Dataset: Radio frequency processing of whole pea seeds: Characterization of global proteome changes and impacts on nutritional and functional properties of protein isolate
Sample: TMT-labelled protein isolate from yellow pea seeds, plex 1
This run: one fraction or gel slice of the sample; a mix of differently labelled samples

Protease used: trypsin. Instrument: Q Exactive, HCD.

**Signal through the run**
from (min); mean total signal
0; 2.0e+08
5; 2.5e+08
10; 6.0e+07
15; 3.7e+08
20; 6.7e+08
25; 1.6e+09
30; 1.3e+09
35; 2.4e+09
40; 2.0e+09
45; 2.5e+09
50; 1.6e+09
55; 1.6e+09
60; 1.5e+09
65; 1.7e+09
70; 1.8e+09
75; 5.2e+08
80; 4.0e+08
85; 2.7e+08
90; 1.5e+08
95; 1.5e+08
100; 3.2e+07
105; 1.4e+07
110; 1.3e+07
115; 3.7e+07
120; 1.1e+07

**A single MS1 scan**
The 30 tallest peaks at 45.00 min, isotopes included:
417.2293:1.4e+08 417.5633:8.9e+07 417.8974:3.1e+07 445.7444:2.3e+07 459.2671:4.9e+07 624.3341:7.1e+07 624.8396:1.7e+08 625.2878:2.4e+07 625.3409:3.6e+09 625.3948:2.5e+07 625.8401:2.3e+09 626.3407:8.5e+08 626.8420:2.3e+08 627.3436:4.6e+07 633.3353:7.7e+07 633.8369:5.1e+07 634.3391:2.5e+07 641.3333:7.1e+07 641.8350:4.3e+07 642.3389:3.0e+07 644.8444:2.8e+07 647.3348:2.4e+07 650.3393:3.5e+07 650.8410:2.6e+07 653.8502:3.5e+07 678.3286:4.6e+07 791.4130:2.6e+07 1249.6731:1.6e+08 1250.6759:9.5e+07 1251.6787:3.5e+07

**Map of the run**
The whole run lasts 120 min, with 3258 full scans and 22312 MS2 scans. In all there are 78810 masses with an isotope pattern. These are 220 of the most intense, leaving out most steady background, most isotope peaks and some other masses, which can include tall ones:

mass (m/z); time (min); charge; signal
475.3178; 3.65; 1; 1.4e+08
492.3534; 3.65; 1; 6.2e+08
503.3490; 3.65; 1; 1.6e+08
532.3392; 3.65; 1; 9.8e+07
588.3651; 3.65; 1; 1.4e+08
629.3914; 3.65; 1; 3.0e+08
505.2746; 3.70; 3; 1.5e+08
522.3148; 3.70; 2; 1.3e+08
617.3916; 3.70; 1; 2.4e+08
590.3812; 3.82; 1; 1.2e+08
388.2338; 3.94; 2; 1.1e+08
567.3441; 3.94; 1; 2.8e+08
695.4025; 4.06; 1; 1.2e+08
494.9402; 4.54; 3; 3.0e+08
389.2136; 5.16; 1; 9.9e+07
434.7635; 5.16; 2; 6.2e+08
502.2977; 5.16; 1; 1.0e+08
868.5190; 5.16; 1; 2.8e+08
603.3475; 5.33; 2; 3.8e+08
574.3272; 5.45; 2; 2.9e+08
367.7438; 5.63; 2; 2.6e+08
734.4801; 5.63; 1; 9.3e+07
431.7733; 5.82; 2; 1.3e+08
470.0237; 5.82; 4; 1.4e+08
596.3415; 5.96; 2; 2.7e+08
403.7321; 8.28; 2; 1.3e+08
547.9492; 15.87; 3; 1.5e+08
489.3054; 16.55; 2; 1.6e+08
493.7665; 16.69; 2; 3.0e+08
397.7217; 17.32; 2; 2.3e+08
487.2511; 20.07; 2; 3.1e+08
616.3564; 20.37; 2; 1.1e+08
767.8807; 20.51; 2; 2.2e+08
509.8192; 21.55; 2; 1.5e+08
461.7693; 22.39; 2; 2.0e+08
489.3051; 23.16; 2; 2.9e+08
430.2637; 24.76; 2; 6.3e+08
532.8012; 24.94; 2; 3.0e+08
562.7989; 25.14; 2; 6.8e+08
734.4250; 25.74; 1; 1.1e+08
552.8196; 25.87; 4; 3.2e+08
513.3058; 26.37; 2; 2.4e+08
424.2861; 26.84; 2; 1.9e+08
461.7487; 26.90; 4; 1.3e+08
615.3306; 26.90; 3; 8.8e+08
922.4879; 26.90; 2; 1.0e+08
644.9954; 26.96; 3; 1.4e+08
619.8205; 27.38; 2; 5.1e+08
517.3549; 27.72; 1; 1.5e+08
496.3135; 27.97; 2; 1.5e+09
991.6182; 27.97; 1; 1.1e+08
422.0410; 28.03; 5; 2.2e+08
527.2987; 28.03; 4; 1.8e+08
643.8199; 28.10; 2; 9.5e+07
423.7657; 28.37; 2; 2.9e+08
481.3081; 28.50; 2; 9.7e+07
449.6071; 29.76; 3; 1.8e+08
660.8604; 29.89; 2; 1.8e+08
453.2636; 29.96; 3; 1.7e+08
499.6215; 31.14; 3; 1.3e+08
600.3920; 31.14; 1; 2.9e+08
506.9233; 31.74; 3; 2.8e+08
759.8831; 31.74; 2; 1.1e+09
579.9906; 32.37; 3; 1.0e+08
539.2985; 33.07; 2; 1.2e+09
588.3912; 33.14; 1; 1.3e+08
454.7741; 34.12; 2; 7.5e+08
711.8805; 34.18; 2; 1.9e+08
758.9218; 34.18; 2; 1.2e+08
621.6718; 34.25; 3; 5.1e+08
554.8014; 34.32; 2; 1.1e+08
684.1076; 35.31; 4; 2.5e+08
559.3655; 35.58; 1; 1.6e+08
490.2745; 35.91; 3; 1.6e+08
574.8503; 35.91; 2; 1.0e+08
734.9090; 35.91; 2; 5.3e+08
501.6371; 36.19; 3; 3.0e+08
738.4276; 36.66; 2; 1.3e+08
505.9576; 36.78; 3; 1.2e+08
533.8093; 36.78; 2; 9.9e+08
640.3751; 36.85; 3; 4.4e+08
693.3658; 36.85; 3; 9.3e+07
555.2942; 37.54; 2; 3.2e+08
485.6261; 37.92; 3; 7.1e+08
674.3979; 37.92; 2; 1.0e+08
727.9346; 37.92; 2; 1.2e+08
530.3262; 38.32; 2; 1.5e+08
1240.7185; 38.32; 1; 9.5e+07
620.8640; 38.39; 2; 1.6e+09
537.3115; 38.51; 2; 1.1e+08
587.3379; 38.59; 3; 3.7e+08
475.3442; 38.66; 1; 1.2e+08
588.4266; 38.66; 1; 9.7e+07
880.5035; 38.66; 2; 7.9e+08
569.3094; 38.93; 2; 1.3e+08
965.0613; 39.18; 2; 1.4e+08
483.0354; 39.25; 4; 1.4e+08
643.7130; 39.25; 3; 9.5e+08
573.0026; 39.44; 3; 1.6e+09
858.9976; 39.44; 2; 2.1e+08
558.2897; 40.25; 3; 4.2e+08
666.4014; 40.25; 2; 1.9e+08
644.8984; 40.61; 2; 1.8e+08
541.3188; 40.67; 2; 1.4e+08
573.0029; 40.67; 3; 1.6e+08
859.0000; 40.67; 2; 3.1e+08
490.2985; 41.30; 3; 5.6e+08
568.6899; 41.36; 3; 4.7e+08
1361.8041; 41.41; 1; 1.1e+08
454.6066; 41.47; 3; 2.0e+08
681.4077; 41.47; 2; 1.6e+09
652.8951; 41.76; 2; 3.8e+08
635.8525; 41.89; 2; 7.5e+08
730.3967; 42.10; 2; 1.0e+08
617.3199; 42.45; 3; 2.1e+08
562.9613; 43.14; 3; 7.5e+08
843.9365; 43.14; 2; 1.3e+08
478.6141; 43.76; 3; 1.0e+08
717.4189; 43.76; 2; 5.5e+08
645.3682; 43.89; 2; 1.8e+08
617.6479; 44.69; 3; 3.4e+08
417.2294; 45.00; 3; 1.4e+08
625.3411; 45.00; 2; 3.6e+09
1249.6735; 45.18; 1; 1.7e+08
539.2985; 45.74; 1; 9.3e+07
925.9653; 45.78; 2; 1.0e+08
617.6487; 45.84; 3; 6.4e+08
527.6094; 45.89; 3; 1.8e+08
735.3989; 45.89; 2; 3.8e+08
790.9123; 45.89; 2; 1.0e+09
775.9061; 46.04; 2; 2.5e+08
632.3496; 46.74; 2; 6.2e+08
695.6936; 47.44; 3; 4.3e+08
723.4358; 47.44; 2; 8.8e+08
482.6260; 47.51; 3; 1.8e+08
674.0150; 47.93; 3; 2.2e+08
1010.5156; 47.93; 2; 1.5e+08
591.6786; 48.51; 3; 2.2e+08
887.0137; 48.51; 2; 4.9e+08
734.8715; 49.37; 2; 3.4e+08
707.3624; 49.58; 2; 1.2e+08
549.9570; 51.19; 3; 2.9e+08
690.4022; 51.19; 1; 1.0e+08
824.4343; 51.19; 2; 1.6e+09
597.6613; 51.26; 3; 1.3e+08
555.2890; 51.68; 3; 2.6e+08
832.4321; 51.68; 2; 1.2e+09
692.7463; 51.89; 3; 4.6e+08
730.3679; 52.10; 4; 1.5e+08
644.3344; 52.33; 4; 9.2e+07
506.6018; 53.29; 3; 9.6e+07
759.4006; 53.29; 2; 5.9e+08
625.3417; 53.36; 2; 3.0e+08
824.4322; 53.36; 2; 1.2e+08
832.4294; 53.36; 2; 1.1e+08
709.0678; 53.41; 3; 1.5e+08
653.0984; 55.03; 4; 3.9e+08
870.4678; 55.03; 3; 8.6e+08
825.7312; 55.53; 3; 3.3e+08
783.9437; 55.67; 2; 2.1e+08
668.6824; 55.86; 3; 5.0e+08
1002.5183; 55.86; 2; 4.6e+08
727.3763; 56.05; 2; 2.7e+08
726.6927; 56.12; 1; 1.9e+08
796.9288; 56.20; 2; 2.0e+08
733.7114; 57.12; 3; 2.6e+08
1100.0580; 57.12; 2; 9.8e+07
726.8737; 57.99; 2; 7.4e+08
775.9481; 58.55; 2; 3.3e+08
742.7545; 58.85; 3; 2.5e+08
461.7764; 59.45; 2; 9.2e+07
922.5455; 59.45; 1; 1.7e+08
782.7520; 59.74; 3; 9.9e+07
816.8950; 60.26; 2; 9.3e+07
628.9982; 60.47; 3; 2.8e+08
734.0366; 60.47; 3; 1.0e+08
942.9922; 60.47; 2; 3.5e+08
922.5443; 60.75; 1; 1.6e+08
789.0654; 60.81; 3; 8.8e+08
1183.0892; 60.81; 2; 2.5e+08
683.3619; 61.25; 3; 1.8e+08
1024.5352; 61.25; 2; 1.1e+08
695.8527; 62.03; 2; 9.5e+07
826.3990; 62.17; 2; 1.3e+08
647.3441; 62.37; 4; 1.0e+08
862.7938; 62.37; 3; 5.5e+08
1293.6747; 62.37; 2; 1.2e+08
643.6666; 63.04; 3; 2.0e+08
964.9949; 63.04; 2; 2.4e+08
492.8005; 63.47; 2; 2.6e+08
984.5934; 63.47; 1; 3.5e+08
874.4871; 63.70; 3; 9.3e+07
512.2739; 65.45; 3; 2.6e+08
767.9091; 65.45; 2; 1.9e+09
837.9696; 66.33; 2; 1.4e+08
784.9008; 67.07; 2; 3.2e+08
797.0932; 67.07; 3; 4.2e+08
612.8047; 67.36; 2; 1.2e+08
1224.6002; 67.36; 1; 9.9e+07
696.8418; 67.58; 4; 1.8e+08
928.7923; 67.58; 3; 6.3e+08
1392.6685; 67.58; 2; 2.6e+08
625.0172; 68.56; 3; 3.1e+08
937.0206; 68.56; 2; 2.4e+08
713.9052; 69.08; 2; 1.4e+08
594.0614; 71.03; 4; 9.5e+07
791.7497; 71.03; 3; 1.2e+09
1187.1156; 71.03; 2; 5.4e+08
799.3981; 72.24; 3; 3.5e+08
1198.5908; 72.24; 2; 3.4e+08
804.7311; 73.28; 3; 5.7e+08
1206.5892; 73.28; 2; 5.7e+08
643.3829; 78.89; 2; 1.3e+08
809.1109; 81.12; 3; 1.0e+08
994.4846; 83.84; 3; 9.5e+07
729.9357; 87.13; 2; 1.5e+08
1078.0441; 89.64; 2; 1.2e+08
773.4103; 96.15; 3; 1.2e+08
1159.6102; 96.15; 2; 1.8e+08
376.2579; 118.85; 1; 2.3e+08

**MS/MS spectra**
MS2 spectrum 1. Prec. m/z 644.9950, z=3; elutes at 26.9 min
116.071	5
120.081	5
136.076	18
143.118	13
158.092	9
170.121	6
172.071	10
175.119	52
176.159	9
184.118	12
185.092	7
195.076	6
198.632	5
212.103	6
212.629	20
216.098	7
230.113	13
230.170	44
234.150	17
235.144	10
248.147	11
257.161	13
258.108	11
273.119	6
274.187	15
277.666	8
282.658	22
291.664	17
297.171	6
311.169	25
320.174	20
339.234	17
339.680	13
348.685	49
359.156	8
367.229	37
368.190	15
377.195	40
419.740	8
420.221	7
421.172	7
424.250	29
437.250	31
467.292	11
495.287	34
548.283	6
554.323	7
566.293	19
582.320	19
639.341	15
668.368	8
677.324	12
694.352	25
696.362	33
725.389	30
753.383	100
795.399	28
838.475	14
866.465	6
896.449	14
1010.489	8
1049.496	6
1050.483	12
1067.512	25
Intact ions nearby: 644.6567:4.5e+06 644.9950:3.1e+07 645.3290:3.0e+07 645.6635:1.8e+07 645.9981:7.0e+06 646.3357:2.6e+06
Sequence: (tmt)-HGASGGGIGNTTQEYVR
P(correct): 99%
Fragment assignments: 175.12 y1; 274.19 y2; 437.25 y3; 566.29 y4; 694.35 y5; 795.40 y6; 896.45 y7; 1010.49 y8; 1067.51 y9; 367.23 b1; 184.12 b1++; 424.25 b2; 212.63 b2++; 495.29 b3; 248.15 b3++; 582.32 b4; 291.66 b4++; 639.34 b5; 320.17 b5++; 696.36 b6; 348.69 b6++; 753.38 b7; 377.20 b7++; 866.47 b8; 158.09 y1-NH3; 257.16 y2-NH3; 420.22 y3-NH3; 548.28 y4-H2O; 677.32 y5-NH3; 1049.50 y9-H2O; 1050.48 y9-NH3; 282.66 b4-H2O++; 311.17 b5-H2O++; 339.68 b6-H2O++; 368.19 b7-H2O++; 339.23 a1; 467.29 a3; 554.32 a4; 668.37 a6; 725.39 a7; 838.48 a8; 172.07 int. GN; 212.10 int. TQ-H2O; 216.10 int. NT; 230.11 int. TQ; 258.11 int. QE; 273.12 int. GNT; 359.16 int. TQE; 421.17 int. QEY; 136.08 Imm-Y; 230.17 whole tag

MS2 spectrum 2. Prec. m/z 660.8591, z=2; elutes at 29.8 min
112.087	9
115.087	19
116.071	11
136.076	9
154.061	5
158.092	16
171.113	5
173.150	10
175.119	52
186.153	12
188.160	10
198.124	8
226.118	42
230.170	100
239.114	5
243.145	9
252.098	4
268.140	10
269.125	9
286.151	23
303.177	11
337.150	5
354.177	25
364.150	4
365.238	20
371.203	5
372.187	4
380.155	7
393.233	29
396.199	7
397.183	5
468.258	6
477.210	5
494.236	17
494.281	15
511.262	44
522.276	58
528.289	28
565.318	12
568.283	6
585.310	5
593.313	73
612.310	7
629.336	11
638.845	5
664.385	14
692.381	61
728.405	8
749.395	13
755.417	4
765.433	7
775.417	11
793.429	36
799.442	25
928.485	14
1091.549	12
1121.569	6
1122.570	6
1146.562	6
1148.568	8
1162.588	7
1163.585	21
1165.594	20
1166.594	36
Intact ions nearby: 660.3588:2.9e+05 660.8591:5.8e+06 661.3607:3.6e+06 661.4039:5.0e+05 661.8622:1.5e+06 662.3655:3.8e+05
Sequence: (tmt)-YEAVTPQQR
P(correct): 99%
Fragment assignments: 175.12 y1; 303.18 y2; 528.29 y4; 629.34 y5; 728.41 y6; 799.44 y7; 928.49 y8; 393.23 b1; 522.28 b2; 593.31 b3; 692.38 b4; 793.43 b5; 158.09 y1-NH3; 286.15 y2-NH3; 511.26 y4-NH3; 612.31 y5-NH3; 775.42 b5-H2O; 365.24 a1; 494.28 a2; 565.32 a3; 664.39 a4; 765.43 a5; 171.11 int. AV; 198.12 int. PQ-CO; 226.12 int. PQ; 354.18 int. PQQ; 112.09 Imm-R-NH3; 136.08 Imm-Y; 230.17 whole tag

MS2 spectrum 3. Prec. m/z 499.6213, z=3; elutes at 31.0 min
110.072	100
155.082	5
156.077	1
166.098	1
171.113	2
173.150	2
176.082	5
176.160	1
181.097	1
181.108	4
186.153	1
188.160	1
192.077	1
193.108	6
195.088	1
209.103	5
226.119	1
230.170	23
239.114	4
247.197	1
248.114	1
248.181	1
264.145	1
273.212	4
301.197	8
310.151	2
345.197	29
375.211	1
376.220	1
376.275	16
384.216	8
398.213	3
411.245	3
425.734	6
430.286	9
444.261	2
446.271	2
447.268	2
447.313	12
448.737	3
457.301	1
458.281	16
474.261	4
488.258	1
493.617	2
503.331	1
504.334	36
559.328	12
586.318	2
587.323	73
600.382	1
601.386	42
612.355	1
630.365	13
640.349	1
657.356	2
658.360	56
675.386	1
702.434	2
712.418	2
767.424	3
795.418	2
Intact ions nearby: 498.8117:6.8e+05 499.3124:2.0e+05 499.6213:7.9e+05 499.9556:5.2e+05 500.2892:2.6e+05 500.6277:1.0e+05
Sequence: (tmt)-DIEAHTPGAK(tmt)
P(correct): 99%
Fragment assignments: 376.28 y1; 447.31 y2; 504.33 y3; 601.39 y4; 301.20 y4++; 702.43 y5; 345.20 b1; 458.28 b2; 587.32 b3; 658.36 b4; 795.42 b5; 398.21 b5++; 448.74 b6++; 411.25 y6-H2O++; 640.35 b4-H2O; 488.26 b7-H2O++; 430.29 a2; 559.33 a3; 630.37 a4; 767.42 a5; 493.62 precursor-H2O+++; 155.08 int. PG; 181.11 int. AH-CO; 209.10 int. AH; 226.12 int. PGA; 239.11 int. HT; 310.15 int. AHT; 110.07 Imm-H; 230.17 whole tag

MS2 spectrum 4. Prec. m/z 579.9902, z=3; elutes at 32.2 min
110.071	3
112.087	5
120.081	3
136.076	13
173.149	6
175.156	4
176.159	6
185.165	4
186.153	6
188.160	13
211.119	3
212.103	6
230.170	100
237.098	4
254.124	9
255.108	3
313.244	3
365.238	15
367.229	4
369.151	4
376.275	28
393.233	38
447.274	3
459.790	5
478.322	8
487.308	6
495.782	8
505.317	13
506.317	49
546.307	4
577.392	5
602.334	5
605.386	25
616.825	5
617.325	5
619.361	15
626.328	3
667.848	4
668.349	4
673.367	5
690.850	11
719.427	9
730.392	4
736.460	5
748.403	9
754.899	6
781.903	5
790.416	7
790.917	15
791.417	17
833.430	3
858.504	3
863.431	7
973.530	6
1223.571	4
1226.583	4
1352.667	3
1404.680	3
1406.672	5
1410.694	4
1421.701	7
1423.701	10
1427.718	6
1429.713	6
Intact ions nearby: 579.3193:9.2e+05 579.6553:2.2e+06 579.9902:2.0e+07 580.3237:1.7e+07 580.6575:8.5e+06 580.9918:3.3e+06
Sequence: (tmt)-YLVNRDENEK(tmt)
P(correct): 99%
Fragment assignments: 376.28 y1; 505.32 y2; 619.36 y3; 748.40 y4; 863.43 y5; 616.83 y8++; 673.37 y9++; 393.23 b1; 506.32 b2; 605.39 b3; 719.43 b4; 495.78 b6++; 617.33 b8++; 487.31 y2-H2O; 602.33 y3-NH3; 730.39 y4-H2O; 858.50 b5-NH3; 973.53 b6-NH3; 365.24 a1; 478.32 a2; 577.39 a3; 112.09 Imm-R-NH3; 136.08 Imm-Y; 230.17 whole tag

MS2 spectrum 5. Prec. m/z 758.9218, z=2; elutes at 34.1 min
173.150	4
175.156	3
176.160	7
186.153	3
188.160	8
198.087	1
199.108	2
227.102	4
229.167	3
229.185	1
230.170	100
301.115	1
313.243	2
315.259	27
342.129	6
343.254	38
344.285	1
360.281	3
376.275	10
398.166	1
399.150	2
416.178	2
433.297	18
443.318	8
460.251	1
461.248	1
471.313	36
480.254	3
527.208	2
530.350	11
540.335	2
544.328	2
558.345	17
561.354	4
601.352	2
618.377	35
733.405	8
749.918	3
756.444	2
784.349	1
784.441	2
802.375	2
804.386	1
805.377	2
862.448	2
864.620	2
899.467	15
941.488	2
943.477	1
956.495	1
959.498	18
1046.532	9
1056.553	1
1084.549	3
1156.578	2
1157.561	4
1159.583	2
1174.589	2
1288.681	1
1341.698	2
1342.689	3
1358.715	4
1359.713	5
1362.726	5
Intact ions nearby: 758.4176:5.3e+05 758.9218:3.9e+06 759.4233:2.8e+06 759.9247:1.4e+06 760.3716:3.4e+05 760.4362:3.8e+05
Sequence: (tmt)-LQSPEDGQGK(tmt)
P(correct): 99%
Fragment assignments: 376.28 y1; 433.30 y2; 561.35 y3; 618.38 y4; 733.41 y5; 862.45 y6; 959.50 y7; 480.25 y7++; 1046.53 y8; 1174.59 y9; 343.25 b1; 471.31 b2; 558.35 b3; 784.44 b5; 899.47 b6; 956.50 b7; 1084.55 b8; 544.33 y3-NH3; 601.35 y4-NH3; 941.49 y7-H2O; 1156.58 y9-H2O; 1157.56 y9-NH3; 540.34 b3-H2O; 315.26 a1; 443.32 a2; 530.35 a3; 756.44 a5; 1056.55 a8; 749.92 precursor-H2O++; 199.11 int. PE-CO; 227.10 int. PE; 301.12 int. DGQ; 342.13 int. PED; 399.15 int. PEDG; 527.21 int. PEDGQ; 230.17 whole tag

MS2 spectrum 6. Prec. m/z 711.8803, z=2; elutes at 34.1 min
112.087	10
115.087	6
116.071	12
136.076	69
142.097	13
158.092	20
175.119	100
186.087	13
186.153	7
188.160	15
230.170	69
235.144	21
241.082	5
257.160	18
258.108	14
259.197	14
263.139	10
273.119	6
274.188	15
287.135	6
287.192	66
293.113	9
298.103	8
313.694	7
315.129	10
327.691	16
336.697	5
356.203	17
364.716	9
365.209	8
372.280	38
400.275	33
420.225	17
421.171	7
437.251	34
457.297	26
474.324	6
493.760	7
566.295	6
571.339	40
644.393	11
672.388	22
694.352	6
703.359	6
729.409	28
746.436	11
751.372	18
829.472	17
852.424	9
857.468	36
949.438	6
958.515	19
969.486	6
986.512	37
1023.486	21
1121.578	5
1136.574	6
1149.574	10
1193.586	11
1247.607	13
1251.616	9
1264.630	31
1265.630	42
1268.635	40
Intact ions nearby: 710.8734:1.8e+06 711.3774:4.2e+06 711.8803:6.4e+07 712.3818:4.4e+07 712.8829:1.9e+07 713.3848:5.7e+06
Sequence: (tmt)-GIGNTGQEYVR
P(correct): 99%
Fragment assignments: 175.12 y1; 274.19 y2; 437.25 y3; 566.30 y4; 694.35 y5; 751.37 y6; 852.42 y7; 1023.49 y9; 1136.57 y10; 287.19 b1; 400.28 b2; 457.30 b3; 571.34 b4; 672.39 b5; 729.41 b6; 857.47 b7; 986.51 b8; 1149.57 b9; 158.09 y1-NH3; 257.16 y2-NH3; 420.23 y3-NH3; 949.44 y8-NH3; 969.49 b8-NH3; 259.20 a1; 372.28 a2; 644.39 a5; 829.47 a7; 958.52 a8; 1121.58 a9; 186.09 int. GQ; 235.14 int. YV-CO; 258.11 int. QE; 263.14 int. YV; 273.12 int. GNT; 287.14 int. TGQ; 293.11 int. EY; 315.13 int. GQE; 421.17 int. QEY; 112.09 Imm-R-NH3; 136.08 Imm-Y; 230.17 whole tag

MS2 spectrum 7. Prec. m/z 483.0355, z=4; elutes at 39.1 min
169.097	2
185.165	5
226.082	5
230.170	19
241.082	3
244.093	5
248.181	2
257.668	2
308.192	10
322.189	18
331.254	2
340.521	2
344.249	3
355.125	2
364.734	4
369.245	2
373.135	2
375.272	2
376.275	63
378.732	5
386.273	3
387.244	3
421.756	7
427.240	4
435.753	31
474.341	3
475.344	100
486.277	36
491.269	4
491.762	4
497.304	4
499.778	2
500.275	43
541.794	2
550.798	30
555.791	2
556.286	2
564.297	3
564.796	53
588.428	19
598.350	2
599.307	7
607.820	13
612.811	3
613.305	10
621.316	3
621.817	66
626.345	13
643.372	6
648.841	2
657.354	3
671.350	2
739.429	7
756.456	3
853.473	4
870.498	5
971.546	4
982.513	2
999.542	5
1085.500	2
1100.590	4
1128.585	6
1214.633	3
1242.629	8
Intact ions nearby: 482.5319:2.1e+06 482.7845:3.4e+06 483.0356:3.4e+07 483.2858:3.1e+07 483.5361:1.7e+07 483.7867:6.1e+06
Sequence: (tmt)-RQEINEENVIVK(tmt)
P(correct): 99%
Fragment assignments: 376.28 y1; 475.34 y2; 588.43 y3; 344.25 y4++; 386.27 b1; 257.67 b2++; 643.37 b3; 322.19 b3++; 756.46 b4; 378.73 b4++; 870.50 b5; 435.75 b5++; 999.54 b6; 500.28 b6++; 1128.59 b7; 564.80 b7++; 1242.63 b8; 621.82 b8++; 671.35 b9++; 497.30 b2-NH3; 626.35 b3-NH3; 739.43 b4-NH3; 853.47 b5-NH3; 427.24 b5-NH3++; 982.51 b6-NH3; 491.27 b6-H2O++; 491.76 b6-NH3++; 555.79 b7-H2O++; 556.29 b7-NH3++; 612.81 b8-H2O++; 613.31 b8-NH3++; 971.55 a6; 1100.59 a7; 1214.63 a8; 226.08 int. NE-H2O; 244.09 int. NE; 355.13 int. NEE-H2O; 373.14 int. NEE; 230.17 whole tag

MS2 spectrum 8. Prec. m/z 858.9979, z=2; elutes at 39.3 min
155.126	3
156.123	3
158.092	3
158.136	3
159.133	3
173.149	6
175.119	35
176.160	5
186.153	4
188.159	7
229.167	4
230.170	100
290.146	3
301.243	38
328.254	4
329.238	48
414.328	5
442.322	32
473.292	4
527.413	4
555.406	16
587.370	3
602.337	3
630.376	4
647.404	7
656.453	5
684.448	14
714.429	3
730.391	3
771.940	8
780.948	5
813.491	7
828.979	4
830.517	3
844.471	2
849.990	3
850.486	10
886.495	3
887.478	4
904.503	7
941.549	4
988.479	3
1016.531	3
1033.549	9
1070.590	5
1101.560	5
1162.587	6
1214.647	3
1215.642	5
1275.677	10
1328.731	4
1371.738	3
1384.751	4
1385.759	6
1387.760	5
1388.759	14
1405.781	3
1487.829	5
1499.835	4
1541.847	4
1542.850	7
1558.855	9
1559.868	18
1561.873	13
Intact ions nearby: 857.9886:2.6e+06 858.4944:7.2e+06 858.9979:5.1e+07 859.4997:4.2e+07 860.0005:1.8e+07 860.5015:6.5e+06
Sequence: (tmt)-VLLEEQEK(tmt)DR
P(correct): 99%
Fragment assignments: 175.12 y1; 290.15 y2; 647.40 y3; 904.50 y5; 1033.55 y6; 1162.59 y7; 1275.68 y8; 1388.76 y9; 329.24 b1; 442.32 b2; 555.41 b3; 684.45 b4; 813.49 b5; 941.55 b6; 1070.59 b7; 714.43 b8++; 771.94 b9++; 158.09 y1-NH3; 630.38 y3-NH3; 886.50 y5-H2O; 887.48 y5-NH3; 1371.74 y9-NH3; 301.24 a1; 414.33 a2; 527.41 a3; 656.45 a4; 849.99 precursor-H2O++; 850.49 precursor-NH3++; 473.29 int. K(tmt)D; 602.34 int. EK(tmt)D; 730.39 int. QEK(tmt)D; 230.17 whole tag

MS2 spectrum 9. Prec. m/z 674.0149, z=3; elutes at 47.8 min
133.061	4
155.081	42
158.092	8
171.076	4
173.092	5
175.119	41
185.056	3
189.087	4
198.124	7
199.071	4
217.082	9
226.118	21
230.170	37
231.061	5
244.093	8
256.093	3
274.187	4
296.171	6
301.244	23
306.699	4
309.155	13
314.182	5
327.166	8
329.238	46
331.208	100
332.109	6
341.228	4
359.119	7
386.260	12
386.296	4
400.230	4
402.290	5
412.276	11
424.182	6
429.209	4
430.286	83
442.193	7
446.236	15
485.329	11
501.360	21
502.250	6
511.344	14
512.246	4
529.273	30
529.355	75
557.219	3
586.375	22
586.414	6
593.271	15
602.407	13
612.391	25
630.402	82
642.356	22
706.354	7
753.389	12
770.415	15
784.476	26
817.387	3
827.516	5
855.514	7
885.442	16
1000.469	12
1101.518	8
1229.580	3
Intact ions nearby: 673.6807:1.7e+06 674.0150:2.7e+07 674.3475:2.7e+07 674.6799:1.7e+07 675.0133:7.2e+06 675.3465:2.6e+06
Sequence: (tmt)-VTVTPGATDDQIM(ox)DGVR
P(correct): 99%
Fragment assignments: 175.12 y1; 274.19 y2; 331.21 y3; 446.24 y4; 593.27 y5; 706.35 y6; 329.24 b1; 430.29 b2; 529.36 b3; 630.40 b4; 784.48 b6; 855.51 b7; 158.09 y1-NH3; 314.18 y3-NH3; 429.21 y4-NH3; 529.27 y5-CH4SO; 642.36 y6-CH4SO; 770.42 y7-CH4SO; 817.39 y7-NH3; 885.44 y8-CH4SO; 1000.47 y9-CH4SO; 1101.52 y10-CH4SO; 1229.58 y12-CH4SO; 412.28 b2-H2O; 511.34 b3-H2O; 612.39 b4-H2O; 301.24 a1; 402.29 a2; 501.36 a3; 602.41 a4; 827.52 a7; 155.08 int. PG; 173.09 int. AT; 189.09 int. TD-CO; 199.07 int. TD-H2O; 217.08 int. TD; 226.12 int. PGA; 231.06 int. DD; 244.09 int. DQ; 327.17 int. TPGA; 332.11 int. TDD; 359.12 int. DDQ; 442.19 int. PGATD; 557.22 int. PGATDD; 230.17 whole tag

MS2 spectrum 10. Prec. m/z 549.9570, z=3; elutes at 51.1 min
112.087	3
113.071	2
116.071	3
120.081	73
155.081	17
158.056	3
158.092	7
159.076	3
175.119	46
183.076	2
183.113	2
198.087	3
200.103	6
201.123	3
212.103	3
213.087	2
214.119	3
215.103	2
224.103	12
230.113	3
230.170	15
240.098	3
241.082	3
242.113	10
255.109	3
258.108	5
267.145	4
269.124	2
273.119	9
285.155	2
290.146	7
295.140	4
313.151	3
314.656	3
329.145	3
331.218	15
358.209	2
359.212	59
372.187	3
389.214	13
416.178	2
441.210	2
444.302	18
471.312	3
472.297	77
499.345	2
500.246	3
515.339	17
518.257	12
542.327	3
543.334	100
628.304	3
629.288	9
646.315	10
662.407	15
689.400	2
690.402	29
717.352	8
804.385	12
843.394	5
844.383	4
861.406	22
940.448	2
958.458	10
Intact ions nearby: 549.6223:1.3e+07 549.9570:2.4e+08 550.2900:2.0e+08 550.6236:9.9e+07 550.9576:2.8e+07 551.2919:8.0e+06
Sequence: (tmt)-ELAFPGSAQEVDR
P(correct): 99%
Fragment assignments: 175.12 y1; 290.15 y2; 389.21 y3; 518.26 y4; 646.32 y5; 717.35 y6; 804.39 y7; 861.41 y8; 958.46 y9; 359.21 b1; 472.30 b2; 543.33 b3; 690.40 b4; 158.09 y1-NH3; 273.12 y2-NH3; 372.19 y3-NH3; 500.25 y4-H2O; 628.30 y5-H2O; 629.29 y5-NH3; 314.66 y5-H2O++; 843.39 y8-H2O; 844.38 y8-NH3; 940.45 y9-H2O; 331.22 a1; 444.30 a2; 515.34 a3; 662.41 a4; 155.08 int. PG; 159.08 int. SA; 200.10 int. AQ; 215.10 int. VD; 224.10 int. PGS-H2O; 230.11 int. QE-CO; 240.10 int. QE-H2O; 242.11 int. PGS; 258.11 int. QE; 313.15 int. PGSA; 329.15 int. AQE; 416.18 int. SAQE; 441.21 int. PGSAQ; 112.09 Imm-R-NH3; 120.08 Imm-F; 230.17 whole tag

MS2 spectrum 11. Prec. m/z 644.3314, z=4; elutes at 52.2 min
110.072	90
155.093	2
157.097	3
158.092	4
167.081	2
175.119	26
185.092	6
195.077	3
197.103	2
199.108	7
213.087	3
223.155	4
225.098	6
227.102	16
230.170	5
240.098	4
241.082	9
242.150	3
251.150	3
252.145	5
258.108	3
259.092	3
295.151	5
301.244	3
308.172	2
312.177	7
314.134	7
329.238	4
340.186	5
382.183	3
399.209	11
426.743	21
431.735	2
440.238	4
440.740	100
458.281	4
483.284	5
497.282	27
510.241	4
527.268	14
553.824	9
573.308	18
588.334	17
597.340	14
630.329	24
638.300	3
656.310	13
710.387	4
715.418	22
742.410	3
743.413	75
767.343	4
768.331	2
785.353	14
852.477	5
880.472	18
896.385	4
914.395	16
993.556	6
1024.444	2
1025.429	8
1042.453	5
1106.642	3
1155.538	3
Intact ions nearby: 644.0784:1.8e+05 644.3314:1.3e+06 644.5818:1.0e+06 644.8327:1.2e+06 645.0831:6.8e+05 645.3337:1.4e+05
Sequence: (tmt)-VEDGLHIISPELQEEEQSHR
P(correct): 99%
Fragment assignments: 175.12 y1; 312.18 y2; 399.21 y3; 527.27 y4; 656.31 y5; 785.35 y6; 914.40 y7; 1042.45 y8; 1155.54 y9; 329.24 b1; 458.28 b2; 573.31 b3; 630.33 b4; 743.41 b5; 880.47 b6; 440.74 b6++; 993.56 b7; 497.28 b7++; 1106.64 b8; 553.82 b8++; 597.34 b9++; 710.39 b11++; 158.09 y1-NH3; 295.15 y2-NH3; 382.18 y3-NH3; 510.24 y4-NH3; 638.30 y5-H2O; 767.34 y6-H2O; 768.33 y6-NH3; 896.39 y7-H2O; 1024.44 y8-H2O; 1025.43 y8-NH3; 431.74 b6-H2O++; 588.33 b9-H2O++; 301.24 a1; 715.42 a5; 852.48 a6; 157.10 int. SP-CO; 167.08 int. SP-H2O; 185.09 int. SP; 197.10 int. SH-CO; 199.11 int. PE-CO; 223.16 int. LH-CO; 225.10 int. SH; 227.10 int. PE; 240.10 int. QE-H2O; 241.08 int. EE-H2O; 242.15 int. LQ; 251.15 int. LH; 258.11 int. QE; 259.09 int. EE; 308.17 int. GLH; 314.13 int. SPE; 340.19 int. PEL; 110.07 Imm-H; 230.17 whole tag

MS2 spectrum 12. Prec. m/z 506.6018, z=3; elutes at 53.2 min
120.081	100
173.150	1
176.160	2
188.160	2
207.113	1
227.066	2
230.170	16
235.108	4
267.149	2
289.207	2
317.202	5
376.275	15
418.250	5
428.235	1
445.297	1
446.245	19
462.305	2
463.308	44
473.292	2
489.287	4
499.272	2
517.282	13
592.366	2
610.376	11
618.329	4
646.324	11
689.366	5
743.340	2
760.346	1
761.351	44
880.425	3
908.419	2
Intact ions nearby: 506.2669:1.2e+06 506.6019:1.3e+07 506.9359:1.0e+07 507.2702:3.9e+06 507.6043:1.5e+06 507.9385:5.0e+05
Sequence: (tmt)-SEAEDFFSK(tmt)
P(correct): 99%
Fragment assignments: 376.28 y1; 463.31 y2; 610.38 y3; 317.20 b1; 446.25 b2; 517.28 b3; 646.32 b4; 761.35 b5; 908.42 b6; 445.30 y2-H2O; 592.37 y3-H2O; 428.24 b2-H2O; 499.27 b3-H2O; 743.34 b5-H2O; 289.21 a1; 418.25 a2; 489.29 a3; 618.33 a4; 880.43 a6; 207.11 int. FS-CO; 235.11 int. FS; 120.08 Imm-F; 230.17 whole tag

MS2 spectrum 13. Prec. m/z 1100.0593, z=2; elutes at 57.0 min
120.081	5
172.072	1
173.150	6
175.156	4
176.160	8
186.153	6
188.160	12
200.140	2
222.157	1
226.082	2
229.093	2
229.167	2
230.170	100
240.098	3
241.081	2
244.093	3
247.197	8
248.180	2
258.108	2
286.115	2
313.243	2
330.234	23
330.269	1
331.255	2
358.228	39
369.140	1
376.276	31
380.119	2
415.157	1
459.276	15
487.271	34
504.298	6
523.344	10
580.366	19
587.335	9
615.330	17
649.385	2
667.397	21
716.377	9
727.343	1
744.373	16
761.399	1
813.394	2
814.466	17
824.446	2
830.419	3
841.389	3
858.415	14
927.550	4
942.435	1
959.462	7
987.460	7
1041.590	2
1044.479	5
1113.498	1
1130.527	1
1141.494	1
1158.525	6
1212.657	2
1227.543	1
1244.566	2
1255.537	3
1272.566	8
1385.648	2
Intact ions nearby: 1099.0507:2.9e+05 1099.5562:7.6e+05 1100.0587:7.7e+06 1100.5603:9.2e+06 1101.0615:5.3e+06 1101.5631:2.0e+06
Sequence: (tmt)-QEQENEGNNIFSGFK(tmt)
P(correct): 99%
Fragment assignments: 376.28 y1; 523.34 y2; 580.37 y3; 667.40 y4; 814.47 y5; 927.55 y6; 1041.59 y7; 1212.66 y9; 358.23 b1; 487.27 b2; 615.33 b3; 744.37 b4; 858.42 b5; 987.46 b6; 1044.48 b7; 1158.53 b8; 1272.57 b9; 1385.65 b10; 649.39 y4-H2O; 727.34 b4-NH3; 841.39 b5-NH3; 1141.49 b8-NH3; 1255.54 b9-NH3; 330.23 a1; 459.28 a2; 587.34 a3; 716.38 a4; 830.42 a5; 959.46 a6; 1130.53 a8; 1244.57 a9; 172.07 int. GN; 226.08 int. EN-H2O; 229.09 int. NN; 240.10 int. EQ-H2O; 244.09 int. EN; 258.11 int. EQ; 286.12 int. GNN; 415.16 int. NEGN; 120.08 Imm-F; 230.17 whole tag

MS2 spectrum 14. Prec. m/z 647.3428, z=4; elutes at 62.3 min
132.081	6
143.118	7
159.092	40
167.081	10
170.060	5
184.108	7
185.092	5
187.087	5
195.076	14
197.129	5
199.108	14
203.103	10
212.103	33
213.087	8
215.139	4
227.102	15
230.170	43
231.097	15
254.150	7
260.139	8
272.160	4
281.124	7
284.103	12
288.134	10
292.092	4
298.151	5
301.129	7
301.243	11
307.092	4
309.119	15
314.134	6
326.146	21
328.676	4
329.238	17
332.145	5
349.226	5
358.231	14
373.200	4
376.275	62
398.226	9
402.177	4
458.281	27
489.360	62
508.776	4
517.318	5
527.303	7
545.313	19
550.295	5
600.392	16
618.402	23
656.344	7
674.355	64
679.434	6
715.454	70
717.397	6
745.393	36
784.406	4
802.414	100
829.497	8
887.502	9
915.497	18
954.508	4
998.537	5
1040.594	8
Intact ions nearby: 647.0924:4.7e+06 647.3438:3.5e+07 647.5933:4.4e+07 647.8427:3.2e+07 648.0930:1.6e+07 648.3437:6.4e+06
Sequence: (tmt)-VESEAGLTETWNPNNPELK(tmt)
P(correct): 99%
Fragment assignments: 376.28 y1; 489.36 y2; 618.40 y3; 715.45 y4; 358.23 y4++; 829.50 y5; 1040.59 y7; 329.24 b1; 458.28 b2; 545.31 b3; 674.36 b4; 745.39 b5; 802.41 b6; 915.50 b7; 600.39 y3-H2O; 349.23 y4-H2O++; 527.30 b3-H2O; 656.34 b4-H2O; 784.41 b6-H2O; 998.54 b8-H2O; 301.24 a1; 517.32 a3; 717.40 a5; 887.50 a7; 184.11 int. NP-CO; 197.13 int. LT-H2O; 199.11 int. PE-CO; 203.10 int. TE-CO; 212.10 int. NP; 213.09 int. TE-H2O; 215.14 int. LT; 227.10 int. PE; 231.10 int. TE; 254.15 int. GLT-H2O; 260.14 int. TW-CO; 272.16 int. GLT; 288.13 int. TW; 301.13 int. WN; 314.13 int. TET-H2O; 326.15 int. NPN; 332.15 int. TET; 402.18 int. TWN; 159.09 Imm-W; 230.17 whole tag

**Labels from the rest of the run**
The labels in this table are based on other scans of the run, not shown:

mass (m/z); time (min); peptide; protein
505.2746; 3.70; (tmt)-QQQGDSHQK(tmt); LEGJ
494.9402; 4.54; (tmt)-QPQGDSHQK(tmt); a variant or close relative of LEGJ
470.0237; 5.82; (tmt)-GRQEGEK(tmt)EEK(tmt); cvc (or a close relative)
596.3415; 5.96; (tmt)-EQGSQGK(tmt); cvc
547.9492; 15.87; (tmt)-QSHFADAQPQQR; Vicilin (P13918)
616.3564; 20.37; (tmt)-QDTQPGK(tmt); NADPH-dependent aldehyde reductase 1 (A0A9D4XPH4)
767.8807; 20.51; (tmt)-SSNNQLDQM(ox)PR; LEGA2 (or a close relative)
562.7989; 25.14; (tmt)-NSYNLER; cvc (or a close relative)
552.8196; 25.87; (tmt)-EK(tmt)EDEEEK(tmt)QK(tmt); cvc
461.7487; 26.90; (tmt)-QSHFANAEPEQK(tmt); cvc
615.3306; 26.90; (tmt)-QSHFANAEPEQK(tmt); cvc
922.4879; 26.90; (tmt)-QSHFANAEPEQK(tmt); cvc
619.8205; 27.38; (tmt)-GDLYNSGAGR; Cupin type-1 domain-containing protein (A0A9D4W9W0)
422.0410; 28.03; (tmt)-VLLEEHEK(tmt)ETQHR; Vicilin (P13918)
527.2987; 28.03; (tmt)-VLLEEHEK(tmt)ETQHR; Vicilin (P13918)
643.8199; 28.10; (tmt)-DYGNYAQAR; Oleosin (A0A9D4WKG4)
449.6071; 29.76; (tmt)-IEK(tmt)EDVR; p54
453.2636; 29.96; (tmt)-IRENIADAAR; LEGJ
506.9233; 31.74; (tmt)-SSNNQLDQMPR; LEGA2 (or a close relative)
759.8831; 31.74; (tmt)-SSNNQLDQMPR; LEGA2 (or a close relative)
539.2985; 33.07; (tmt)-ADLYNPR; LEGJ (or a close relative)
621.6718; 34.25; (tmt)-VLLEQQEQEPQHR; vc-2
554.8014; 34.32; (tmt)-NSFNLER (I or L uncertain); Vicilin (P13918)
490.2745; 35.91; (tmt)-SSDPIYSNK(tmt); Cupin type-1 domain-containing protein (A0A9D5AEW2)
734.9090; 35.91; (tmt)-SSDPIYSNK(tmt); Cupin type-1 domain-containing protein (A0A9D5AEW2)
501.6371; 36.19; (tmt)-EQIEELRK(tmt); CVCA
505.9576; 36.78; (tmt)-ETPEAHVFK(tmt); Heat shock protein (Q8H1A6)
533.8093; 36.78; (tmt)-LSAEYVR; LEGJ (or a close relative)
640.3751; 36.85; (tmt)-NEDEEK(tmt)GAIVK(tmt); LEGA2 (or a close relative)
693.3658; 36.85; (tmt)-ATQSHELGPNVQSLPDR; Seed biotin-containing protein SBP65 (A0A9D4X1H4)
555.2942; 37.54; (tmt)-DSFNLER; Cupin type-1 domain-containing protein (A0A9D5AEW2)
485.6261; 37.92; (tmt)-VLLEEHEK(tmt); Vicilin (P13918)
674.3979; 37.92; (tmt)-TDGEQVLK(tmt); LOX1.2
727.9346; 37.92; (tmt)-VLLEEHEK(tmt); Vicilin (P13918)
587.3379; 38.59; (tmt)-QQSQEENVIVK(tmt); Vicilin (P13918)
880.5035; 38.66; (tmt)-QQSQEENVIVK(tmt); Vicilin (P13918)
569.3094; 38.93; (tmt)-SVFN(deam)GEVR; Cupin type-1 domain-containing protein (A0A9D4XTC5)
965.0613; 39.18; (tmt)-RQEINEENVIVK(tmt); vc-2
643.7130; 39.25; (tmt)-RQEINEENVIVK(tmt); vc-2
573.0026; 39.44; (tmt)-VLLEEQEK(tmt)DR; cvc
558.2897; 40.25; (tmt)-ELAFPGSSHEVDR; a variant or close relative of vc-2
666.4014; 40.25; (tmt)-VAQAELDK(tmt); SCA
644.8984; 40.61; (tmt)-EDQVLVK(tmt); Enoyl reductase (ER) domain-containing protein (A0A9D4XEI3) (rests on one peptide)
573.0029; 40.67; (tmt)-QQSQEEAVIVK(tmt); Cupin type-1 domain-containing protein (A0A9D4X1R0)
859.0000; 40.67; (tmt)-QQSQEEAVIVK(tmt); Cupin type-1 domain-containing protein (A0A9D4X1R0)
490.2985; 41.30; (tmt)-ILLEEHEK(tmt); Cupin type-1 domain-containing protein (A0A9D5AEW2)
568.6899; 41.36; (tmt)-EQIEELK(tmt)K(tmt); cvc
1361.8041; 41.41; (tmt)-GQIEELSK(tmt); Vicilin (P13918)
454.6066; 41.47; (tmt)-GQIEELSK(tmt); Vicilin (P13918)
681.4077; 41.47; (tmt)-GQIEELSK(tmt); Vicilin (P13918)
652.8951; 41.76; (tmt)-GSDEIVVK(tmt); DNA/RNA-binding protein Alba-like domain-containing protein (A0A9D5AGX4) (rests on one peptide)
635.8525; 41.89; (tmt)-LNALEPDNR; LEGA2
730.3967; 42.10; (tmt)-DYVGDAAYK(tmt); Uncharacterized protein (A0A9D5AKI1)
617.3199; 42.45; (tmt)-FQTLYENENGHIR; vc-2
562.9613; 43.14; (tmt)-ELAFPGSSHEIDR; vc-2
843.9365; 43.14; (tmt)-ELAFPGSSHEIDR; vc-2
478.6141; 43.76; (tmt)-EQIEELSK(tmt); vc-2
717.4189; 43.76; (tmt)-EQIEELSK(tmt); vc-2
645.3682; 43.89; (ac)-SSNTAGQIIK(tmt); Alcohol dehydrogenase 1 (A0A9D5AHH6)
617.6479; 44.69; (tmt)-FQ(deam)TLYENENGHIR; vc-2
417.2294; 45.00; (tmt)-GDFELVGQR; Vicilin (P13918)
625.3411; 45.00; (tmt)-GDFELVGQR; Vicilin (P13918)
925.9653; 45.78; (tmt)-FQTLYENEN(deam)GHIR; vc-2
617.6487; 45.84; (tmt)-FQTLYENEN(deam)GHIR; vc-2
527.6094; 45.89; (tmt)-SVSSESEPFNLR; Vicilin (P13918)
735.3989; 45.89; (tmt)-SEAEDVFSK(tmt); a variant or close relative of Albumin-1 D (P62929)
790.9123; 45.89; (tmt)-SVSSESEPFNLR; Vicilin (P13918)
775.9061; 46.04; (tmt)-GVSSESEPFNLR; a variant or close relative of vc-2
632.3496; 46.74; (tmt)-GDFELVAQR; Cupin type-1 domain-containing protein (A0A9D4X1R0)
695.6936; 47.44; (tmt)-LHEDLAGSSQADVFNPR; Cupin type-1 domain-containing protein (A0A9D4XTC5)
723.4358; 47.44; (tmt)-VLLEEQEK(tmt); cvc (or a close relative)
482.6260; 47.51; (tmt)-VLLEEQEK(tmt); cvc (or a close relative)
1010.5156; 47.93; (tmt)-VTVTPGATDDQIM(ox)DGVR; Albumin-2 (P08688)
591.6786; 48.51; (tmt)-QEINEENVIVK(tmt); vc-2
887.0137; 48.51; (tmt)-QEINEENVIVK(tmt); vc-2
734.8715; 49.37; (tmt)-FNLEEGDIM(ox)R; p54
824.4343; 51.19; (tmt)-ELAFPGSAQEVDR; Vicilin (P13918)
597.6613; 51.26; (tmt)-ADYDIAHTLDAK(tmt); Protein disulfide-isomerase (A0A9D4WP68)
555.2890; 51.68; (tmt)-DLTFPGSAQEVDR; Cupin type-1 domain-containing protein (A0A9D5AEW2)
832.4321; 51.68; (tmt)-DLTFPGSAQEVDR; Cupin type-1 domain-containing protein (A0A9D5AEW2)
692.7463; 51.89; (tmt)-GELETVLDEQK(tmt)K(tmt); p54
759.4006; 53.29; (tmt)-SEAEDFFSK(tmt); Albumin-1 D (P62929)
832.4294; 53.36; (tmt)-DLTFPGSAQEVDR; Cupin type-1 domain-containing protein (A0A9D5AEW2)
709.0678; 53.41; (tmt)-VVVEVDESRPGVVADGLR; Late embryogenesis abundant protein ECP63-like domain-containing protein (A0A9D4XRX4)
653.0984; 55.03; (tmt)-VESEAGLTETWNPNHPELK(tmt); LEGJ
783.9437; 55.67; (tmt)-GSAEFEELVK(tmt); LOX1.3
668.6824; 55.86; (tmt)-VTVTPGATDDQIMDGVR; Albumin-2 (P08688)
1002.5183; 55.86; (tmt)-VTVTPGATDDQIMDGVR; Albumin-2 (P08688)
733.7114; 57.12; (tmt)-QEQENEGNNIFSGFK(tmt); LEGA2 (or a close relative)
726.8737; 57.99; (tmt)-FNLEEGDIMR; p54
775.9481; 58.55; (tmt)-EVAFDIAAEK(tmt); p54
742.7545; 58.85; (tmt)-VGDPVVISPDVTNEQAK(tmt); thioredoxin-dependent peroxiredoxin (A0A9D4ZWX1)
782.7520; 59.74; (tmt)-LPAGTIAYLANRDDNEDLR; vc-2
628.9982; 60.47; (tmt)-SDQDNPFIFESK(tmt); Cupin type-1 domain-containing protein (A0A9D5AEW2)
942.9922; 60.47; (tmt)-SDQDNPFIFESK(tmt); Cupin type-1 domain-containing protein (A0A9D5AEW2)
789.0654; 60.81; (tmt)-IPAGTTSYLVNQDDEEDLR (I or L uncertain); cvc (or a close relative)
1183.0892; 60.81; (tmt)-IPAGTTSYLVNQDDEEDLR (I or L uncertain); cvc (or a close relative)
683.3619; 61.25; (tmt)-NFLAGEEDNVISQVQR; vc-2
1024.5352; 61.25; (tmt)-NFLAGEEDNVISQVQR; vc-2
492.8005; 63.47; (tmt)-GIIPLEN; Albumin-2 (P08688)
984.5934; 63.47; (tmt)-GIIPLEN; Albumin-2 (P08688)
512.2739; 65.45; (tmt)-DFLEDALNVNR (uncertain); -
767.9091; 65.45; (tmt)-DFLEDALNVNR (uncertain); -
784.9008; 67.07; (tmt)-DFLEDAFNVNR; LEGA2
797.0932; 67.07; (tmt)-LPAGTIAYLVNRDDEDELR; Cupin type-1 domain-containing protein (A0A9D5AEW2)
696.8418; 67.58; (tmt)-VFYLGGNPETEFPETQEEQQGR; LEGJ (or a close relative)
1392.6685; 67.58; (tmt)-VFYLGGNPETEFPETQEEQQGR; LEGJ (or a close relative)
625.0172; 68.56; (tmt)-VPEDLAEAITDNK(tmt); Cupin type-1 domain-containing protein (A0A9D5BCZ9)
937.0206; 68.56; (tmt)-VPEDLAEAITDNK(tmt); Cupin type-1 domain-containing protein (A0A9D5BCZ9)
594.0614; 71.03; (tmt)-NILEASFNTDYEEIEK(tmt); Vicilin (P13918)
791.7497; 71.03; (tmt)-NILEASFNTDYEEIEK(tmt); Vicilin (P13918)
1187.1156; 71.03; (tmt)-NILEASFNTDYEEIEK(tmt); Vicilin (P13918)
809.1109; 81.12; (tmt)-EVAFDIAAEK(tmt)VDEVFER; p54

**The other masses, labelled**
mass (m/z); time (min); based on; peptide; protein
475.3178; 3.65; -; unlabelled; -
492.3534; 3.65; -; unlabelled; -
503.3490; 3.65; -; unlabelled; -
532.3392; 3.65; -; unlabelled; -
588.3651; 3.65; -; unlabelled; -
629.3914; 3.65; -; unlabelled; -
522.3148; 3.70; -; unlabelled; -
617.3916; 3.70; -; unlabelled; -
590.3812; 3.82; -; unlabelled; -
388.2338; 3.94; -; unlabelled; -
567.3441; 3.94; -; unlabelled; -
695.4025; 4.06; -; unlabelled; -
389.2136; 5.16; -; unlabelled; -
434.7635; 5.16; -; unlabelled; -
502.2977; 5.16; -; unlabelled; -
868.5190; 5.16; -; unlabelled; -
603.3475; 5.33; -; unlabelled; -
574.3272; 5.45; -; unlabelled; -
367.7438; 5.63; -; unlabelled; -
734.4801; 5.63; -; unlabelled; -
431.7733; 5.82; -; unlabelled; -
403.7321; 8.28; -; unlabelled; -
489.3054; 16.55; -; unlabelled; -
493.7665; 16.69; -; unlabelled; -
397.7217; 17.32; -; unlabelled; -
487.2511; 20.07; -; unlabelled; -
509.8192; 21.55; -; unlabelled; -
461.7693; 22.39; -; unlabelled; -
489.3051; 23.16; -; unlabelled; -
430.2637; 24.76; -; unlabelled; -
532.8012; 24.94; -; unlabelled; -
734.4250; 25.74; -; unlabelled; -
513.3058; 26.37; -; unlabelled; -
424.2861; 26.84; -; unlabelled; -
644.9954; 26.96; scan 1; (tmt)-HGASGGGIGNTTQEYVR; Dehydrin (A0A9D4YMF5)
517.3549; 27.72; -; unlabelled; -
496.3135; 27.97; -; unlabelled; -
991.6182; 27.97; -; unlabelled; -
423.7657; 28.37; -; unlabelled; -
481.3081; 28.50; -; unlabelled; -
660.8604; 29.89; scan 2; (tmt)-YEAVTPQQR; Oleosin (A0A9D4Y0S6)
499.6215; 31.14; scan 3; (tmt)-DIEAHTPGAK(tmt); thioredoxin-dependent peroxiredoxin (A0A9D4ZWX1)
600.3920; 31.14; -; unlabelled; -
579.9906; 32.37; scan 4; (tmt)-YLVNRDENEK(tmt); p54
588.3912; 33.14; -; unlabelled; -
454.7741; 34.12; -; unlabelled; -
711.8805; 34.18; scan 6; (tmt)-GIGNTGQEYVR; DHN2 (or a close relative)
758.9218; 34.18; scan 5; (tmt)-LQSPEDGQGK(tmt); Cupin type-1 domain-containing protein (A0A9D4XTC5)
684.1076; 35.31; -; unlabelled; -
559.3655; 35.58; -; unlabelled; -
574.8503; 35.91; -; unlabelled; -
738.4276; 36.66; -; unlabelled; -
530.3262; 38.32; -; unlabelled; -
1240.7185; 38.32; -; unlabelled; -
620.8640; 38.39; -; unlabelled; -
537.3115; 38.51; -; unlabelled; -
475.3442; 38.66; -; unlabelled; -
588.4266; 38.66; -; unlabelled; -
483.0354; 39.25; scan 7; (tmt)-RQEINEENVIVK(tmt); vc-2
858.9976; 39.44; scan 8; (tmt)-VLLEEQEK(tmt)DR; cvc
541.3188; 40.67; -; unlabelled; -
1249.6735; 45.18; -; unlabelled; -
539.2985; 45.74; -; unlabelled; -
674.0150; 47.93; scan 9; (tmt)-VTVTPGATDDQIM(ox)DGVR; Albumin-2 (P08688)
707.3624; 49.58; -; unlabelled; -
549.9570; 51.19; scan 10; (tmt)-ELAFPGSAQEVDR; Vicilin (P13918)
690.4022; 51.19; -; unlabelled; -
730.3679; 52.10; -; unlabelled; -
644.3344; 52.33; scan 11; (tmt)-VEDGLHIISPELQEEEQSHR; Cupin type-1 domain-containing protein (A0A9D4W4Y0)
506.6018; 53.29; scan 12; (tmt)-SEAEDFFSK(tmt); Albumin-1 D (P62929)
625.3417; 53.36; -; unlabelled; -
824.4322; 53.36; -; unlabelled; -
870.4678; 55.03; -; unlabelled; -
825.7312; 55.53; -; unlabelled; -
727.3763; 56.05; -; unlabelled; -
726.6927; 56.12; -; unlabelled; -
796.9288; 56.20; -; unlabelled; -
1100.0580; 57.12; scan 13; (tmt)-QEQENEGNNIFSGFK(tmt); LEGA2 (or a close relative)
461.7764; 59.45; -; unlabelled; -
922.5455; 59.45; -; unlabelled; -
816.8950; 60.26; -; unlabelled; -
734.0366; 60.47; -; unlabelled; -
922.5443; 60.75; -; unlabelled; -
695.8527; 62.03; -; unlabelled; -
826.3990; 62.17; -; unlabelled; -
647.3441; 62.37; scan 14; (tmt)-VESEAGLTETWNPNNPELK(tmt); a variant or close relative of LEGJ
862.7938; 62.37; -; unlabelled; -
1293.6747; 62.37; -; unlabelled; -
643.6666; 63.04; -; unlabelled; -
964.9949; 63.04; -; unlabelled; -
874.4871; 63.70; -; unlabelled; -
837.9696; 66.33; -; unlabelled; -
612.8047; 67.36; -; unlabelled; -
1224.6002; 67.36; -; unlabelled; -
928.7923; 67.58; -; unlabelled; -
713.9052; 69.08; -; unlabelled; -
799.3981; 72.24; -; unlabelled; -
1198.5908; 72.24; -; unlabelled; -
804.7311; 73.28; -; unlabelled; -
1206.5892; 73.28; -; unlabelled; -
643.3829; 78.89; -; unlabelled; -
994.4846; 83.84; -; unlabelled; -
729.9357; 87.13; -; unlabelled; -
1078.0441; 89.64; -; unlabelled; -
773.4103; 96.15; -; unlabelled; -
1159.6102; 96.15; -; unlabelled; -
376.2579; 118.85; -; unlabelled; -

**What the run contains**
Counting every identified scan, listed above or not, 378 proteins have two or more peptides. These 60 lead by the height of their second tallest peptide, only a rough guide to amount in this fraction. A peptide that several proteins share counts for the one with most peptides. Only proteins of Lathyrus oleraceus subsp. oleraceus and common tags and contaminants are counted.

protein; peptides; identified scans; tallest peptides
Vicilin (P13918); 40; 215; 3.6e+09 1.6e+09 1.6e+09
Legumin J (LEGJ, P05692); 23; 66; 1.2e+09 9.9e+08 3.9e+08
Convicilin (cvc, Q9M3X6); 39; 147; 1.6e+09 8.8e+08 8.8e+08
Vicilin 47k (vc-2, D3VNE2); 40; 155; 9.5e+08 7.5e+08 6.4e+08
Legumin A2 (LEGA2, P15838); 36; 116; 1.1e+09 7.5e+08 4.4e+08
Cupin type-1 domain-containing protein (KIW84_050650, A0A9D5AEW2); 19; 78; 1.2e+09 5.6e+08 5.3e+08
p54 protein (p54, O49927); 18; 56; 7.4e+08 4.6e+08 3.3e+08
Albumin-1 D (P62929); 3; 9; 5.9e+08 3.8e+08 2.9e+06
Cupin type-1 domain-containing protein (KIW84_056028, A0A9D4X1R0); 13; 37; 6.2e+08 3.1e+08 4.5e+07
Albumin-2 (P08688); 8; 45; 5.0e+08 2.6e+08 6.6e+07
Cupin type-1 domain-containing protein (KIW84_032049, A0A9D4XTC5); 19; 55; 4.3e+08 1.3e+08 1.2e+08
thioredoxin-dependent peroxiredoxin (KIW84_072235, A0A9D4ZWX1); 5; 19; 2.5e+08 1.3e+08 2.2e+07
Protein disulfide-isomerase (KIW84_052612, A0A9D4WP68); 14; 29; 1.3e+08 9.2e+07 9.1e+07
Seed linoleate 9S-lipoxygenase-3 (LOX1.3, P09918); 21; 45; 2.1e+08 9.0e+07 8.1e+07
Heat shock protein (KIW84_072960, Q8H1A6); 7; 10; 1.2e+08 8.9e+07 1.2e+07
Seed biotin-containing protein SBP65 (KIW84_057599, A0A9D4X1H4); 15; 32; 9.3e+07 8.8e+07 7.6e+07
Oleosin (KIW84_035287, A0A9D4Y0S6); 5; 17; 1.8e+08 8.6e+07 7.4e+07
Late embryogenesis abundant protein ECP63-like domain-containing protein (KIW84_031478, A0A9D4XRX4); 17; 39; 1.5e+08 8.4e+07 7.8e+07
Convicilin (CVCA, P13915); 8; 18; 3.0e+08 8.0e+07 2.7e+07
Seed linoleate 9S-lipoxygenase-2 (LOX1.2, P14856); 16; 38; 1.0e+08 6.9e+07 6.9e+07
Glyceraldehyde-3-phosphate dehydrogenase, cytosolic (GAPC1, P34922); 7; 12; 7.1e+07 6.9e+07 5.3e+07
Lipocalin/cytosolic fatty-acid binding domain-containing protein (KIW84_040232, A0A9D4X6Z1); 6; 9; 6.3e+07 5.5e+07 1.0e+07
Uncharacterized protein (KIW84_040763, A0A9D5AKI1); 29; 48; 1.0e+08 5.0e+07 4.2e+07
Cupin type-1 domain-containing protein (KIW84_024656, A0A9D5BCZ9); 13; 30; 3.1e+08 5.0e+07 4.7e+07
Dehydrin DHN2 (DHN2, P28640); 16; 47; 1.9e+08 4.9e+07 3.9e+07
Seed biotin-containing protein SBP65 (SBP65, Q41060); 20; 30; 4.9e+07 4.4e+07 2.6e+07
Legumin A (LEGA, P02857); 6; 16; 4.9e+07 4.4e+07 3.5e+07
Alcohol dehydrogenase 1 (KIW84_052486, A0A9D5AHH6); 7; 15; 1.8e+08 3.2e+07 1.8e+07
Seed albumin protein of a late embryogenesis abundant group 1 (SCA, A0A8J9XGW9); 2; 4; 1.9e+08 3.2e+07
Cupin type-1 domain-containing protein (KIW84_063801, A0A9D4W9W0); 9; 21; 5.1e+08 2.4e+07 1.9e+07
Heat shock protein hsp70 (hsp70, Q40980); 10; 22; 6.1e+07 2.2e+07 1.2e+07
Oil body-associated protein 2A (KIW84_015179, A0A9D5BQ22); 5; 11; 4.0e+07 2.1e+07 1.2e+07
Eukaryotic translation initiation factor 5A (KIW84_040257, A0A9D4X4R1); 3; 6; 2.2e+07 2.1e+07 1.7e+06
Annexin (KIW84_056064, A0A9D4WX61); 13; 21; 3.5e+07 2.0e+07 9.8e+06
Uncharacterized protein (KIW84_015425, A0A9D5BQR4); 10; 14; 3.2e+07 2.0e+07 1.2e+07
phosphopyruvate hydratase (KIW84_031434, A0A9D4XT24); 6; 13; 3.8e+07 2.0e+07 6.0e+06
Outer envelope pore protein 16-2, chloroplastic (KIW84_014402, A0A9D5GZ63); 4; 8; 4.7e+07 1.9e+07 1.5e+07
NADPH-dependent aldehyde reductase 1 (KIW84_040221, A0A9D4X4R2); 11; 19; 8.4e+07 1.7e+07 7.2e+06
Cupin type-1 domain-containing protein (KIW84_076090, A0A9D4VX01); 3; 5; 2.3e+07 1.7e+07 1.8e+05
Fructose-bisphosphate aldolase, cytoplasmic isozyme 2 (P46257); 7; 8; 2.8e+07 1.6e+07 1.0e+07
Late embryogenesis abundant protein ECP63-like domain-containing protein (KIW84_062107, A0A9D5A5D8); 14; 28; 3.1e+07 1.5e+07 1.2e+07
60S ribosomal protein L8-3 (KIW84_033644, A0A9D4XWB9); 3; 6; 2.4e+07 1.5e+07 4.4e+06
SMP domain-containing protein (KIW84_056655, A0A9D4X228); 2; 3; 2.6e+07 1.5e+07
Dehydrin (KIW84_011009, A0A9D4YMF5); 7; 26; 1.4e+08 1.4e+07 1.0e+07
ABA-responsive protein ABR18 (Q06930); 4; 12; 2.2e+07 1.3e+07 6.1e+06
NADPH-dependent aldehyde reductase 1 (KIW84_030484, A0A9D4XPH4); 4; 11; 1.1e+08 1.3e+07 3.1e+06
Nucleoside diphosphate kinase 1 (NDPK1, P47922); 2; 5; 4.0e+07 1.3e+07
Glutathione S-transferase (KIW84_010133, A0A9D4YMK6); 7; 12; 1.3e+07 1.2e+07 1.0e+07
Poly [ADP-ribose] polymerase (KIW84_074439, A0A9D4VTX5); 11; 23; 1.3e+07 1.1e+07 7.2e+06
UTP--glucose-1-phosphate uridylyltransferase (KIW84_021447, A0A9D4Y9Y0); 6; 11; 2.1e+07 1.1e+07 6.6e+06
Keratin, type II cytoskeletal 1 (KRT1, P04264, Homo sapiens), a common contaminant; 10; 14; 1.5e+07 1.0e+07 7.9e+06
Dienelactone hydrolase domain-containing protein (KIW84_075466, A0A9D4VWR4); 3; 5; 1.2e+07 1.0e+07 5.1e+06
60S ribosomal protein L3 (KIW84_065169, A0A9D4WFY5); 3; 4; 1.4e+07 1.0e+07 4.4e+05
14-3-3-like protein (P46266); 13; 21; 9.0e+06 9.0e+06 8.5e+06
Aldehyde dehydrogenase family 7 member A1 (P25795); 5; 7; 1.8e+07 9.0e+06 4.2e+06
Formate dehydrogenase, mitochondrial (KIW84_011478, A0A9D5BF11); 5; 11; 3.2e+07 8.9e+06 6.8e+05
EF-hand domain-containing protein (KIW84_074077, A0A9D4VT33); 3; 5; 1.7e+07 8.7e+06 3.5e+06
Triose-phosphate isomerase (KIW84_057850, A0A9D5ANH2); 3; 5; 1.3e+07 8.7e+06 4.8e+05
Histidine kinase/HSP90-like ATPase domain-containing protein (KIW84_054678, A0A9D5AIS4); 10; 12; 1.1e+07 8.6e+06 4.1e+06
Lipocalin/cytosolic fatty-acid binding domain-containing protein (KIW84_040233, A0A9D4X6I8); 2; 4; 9.0e+06 8.6e+06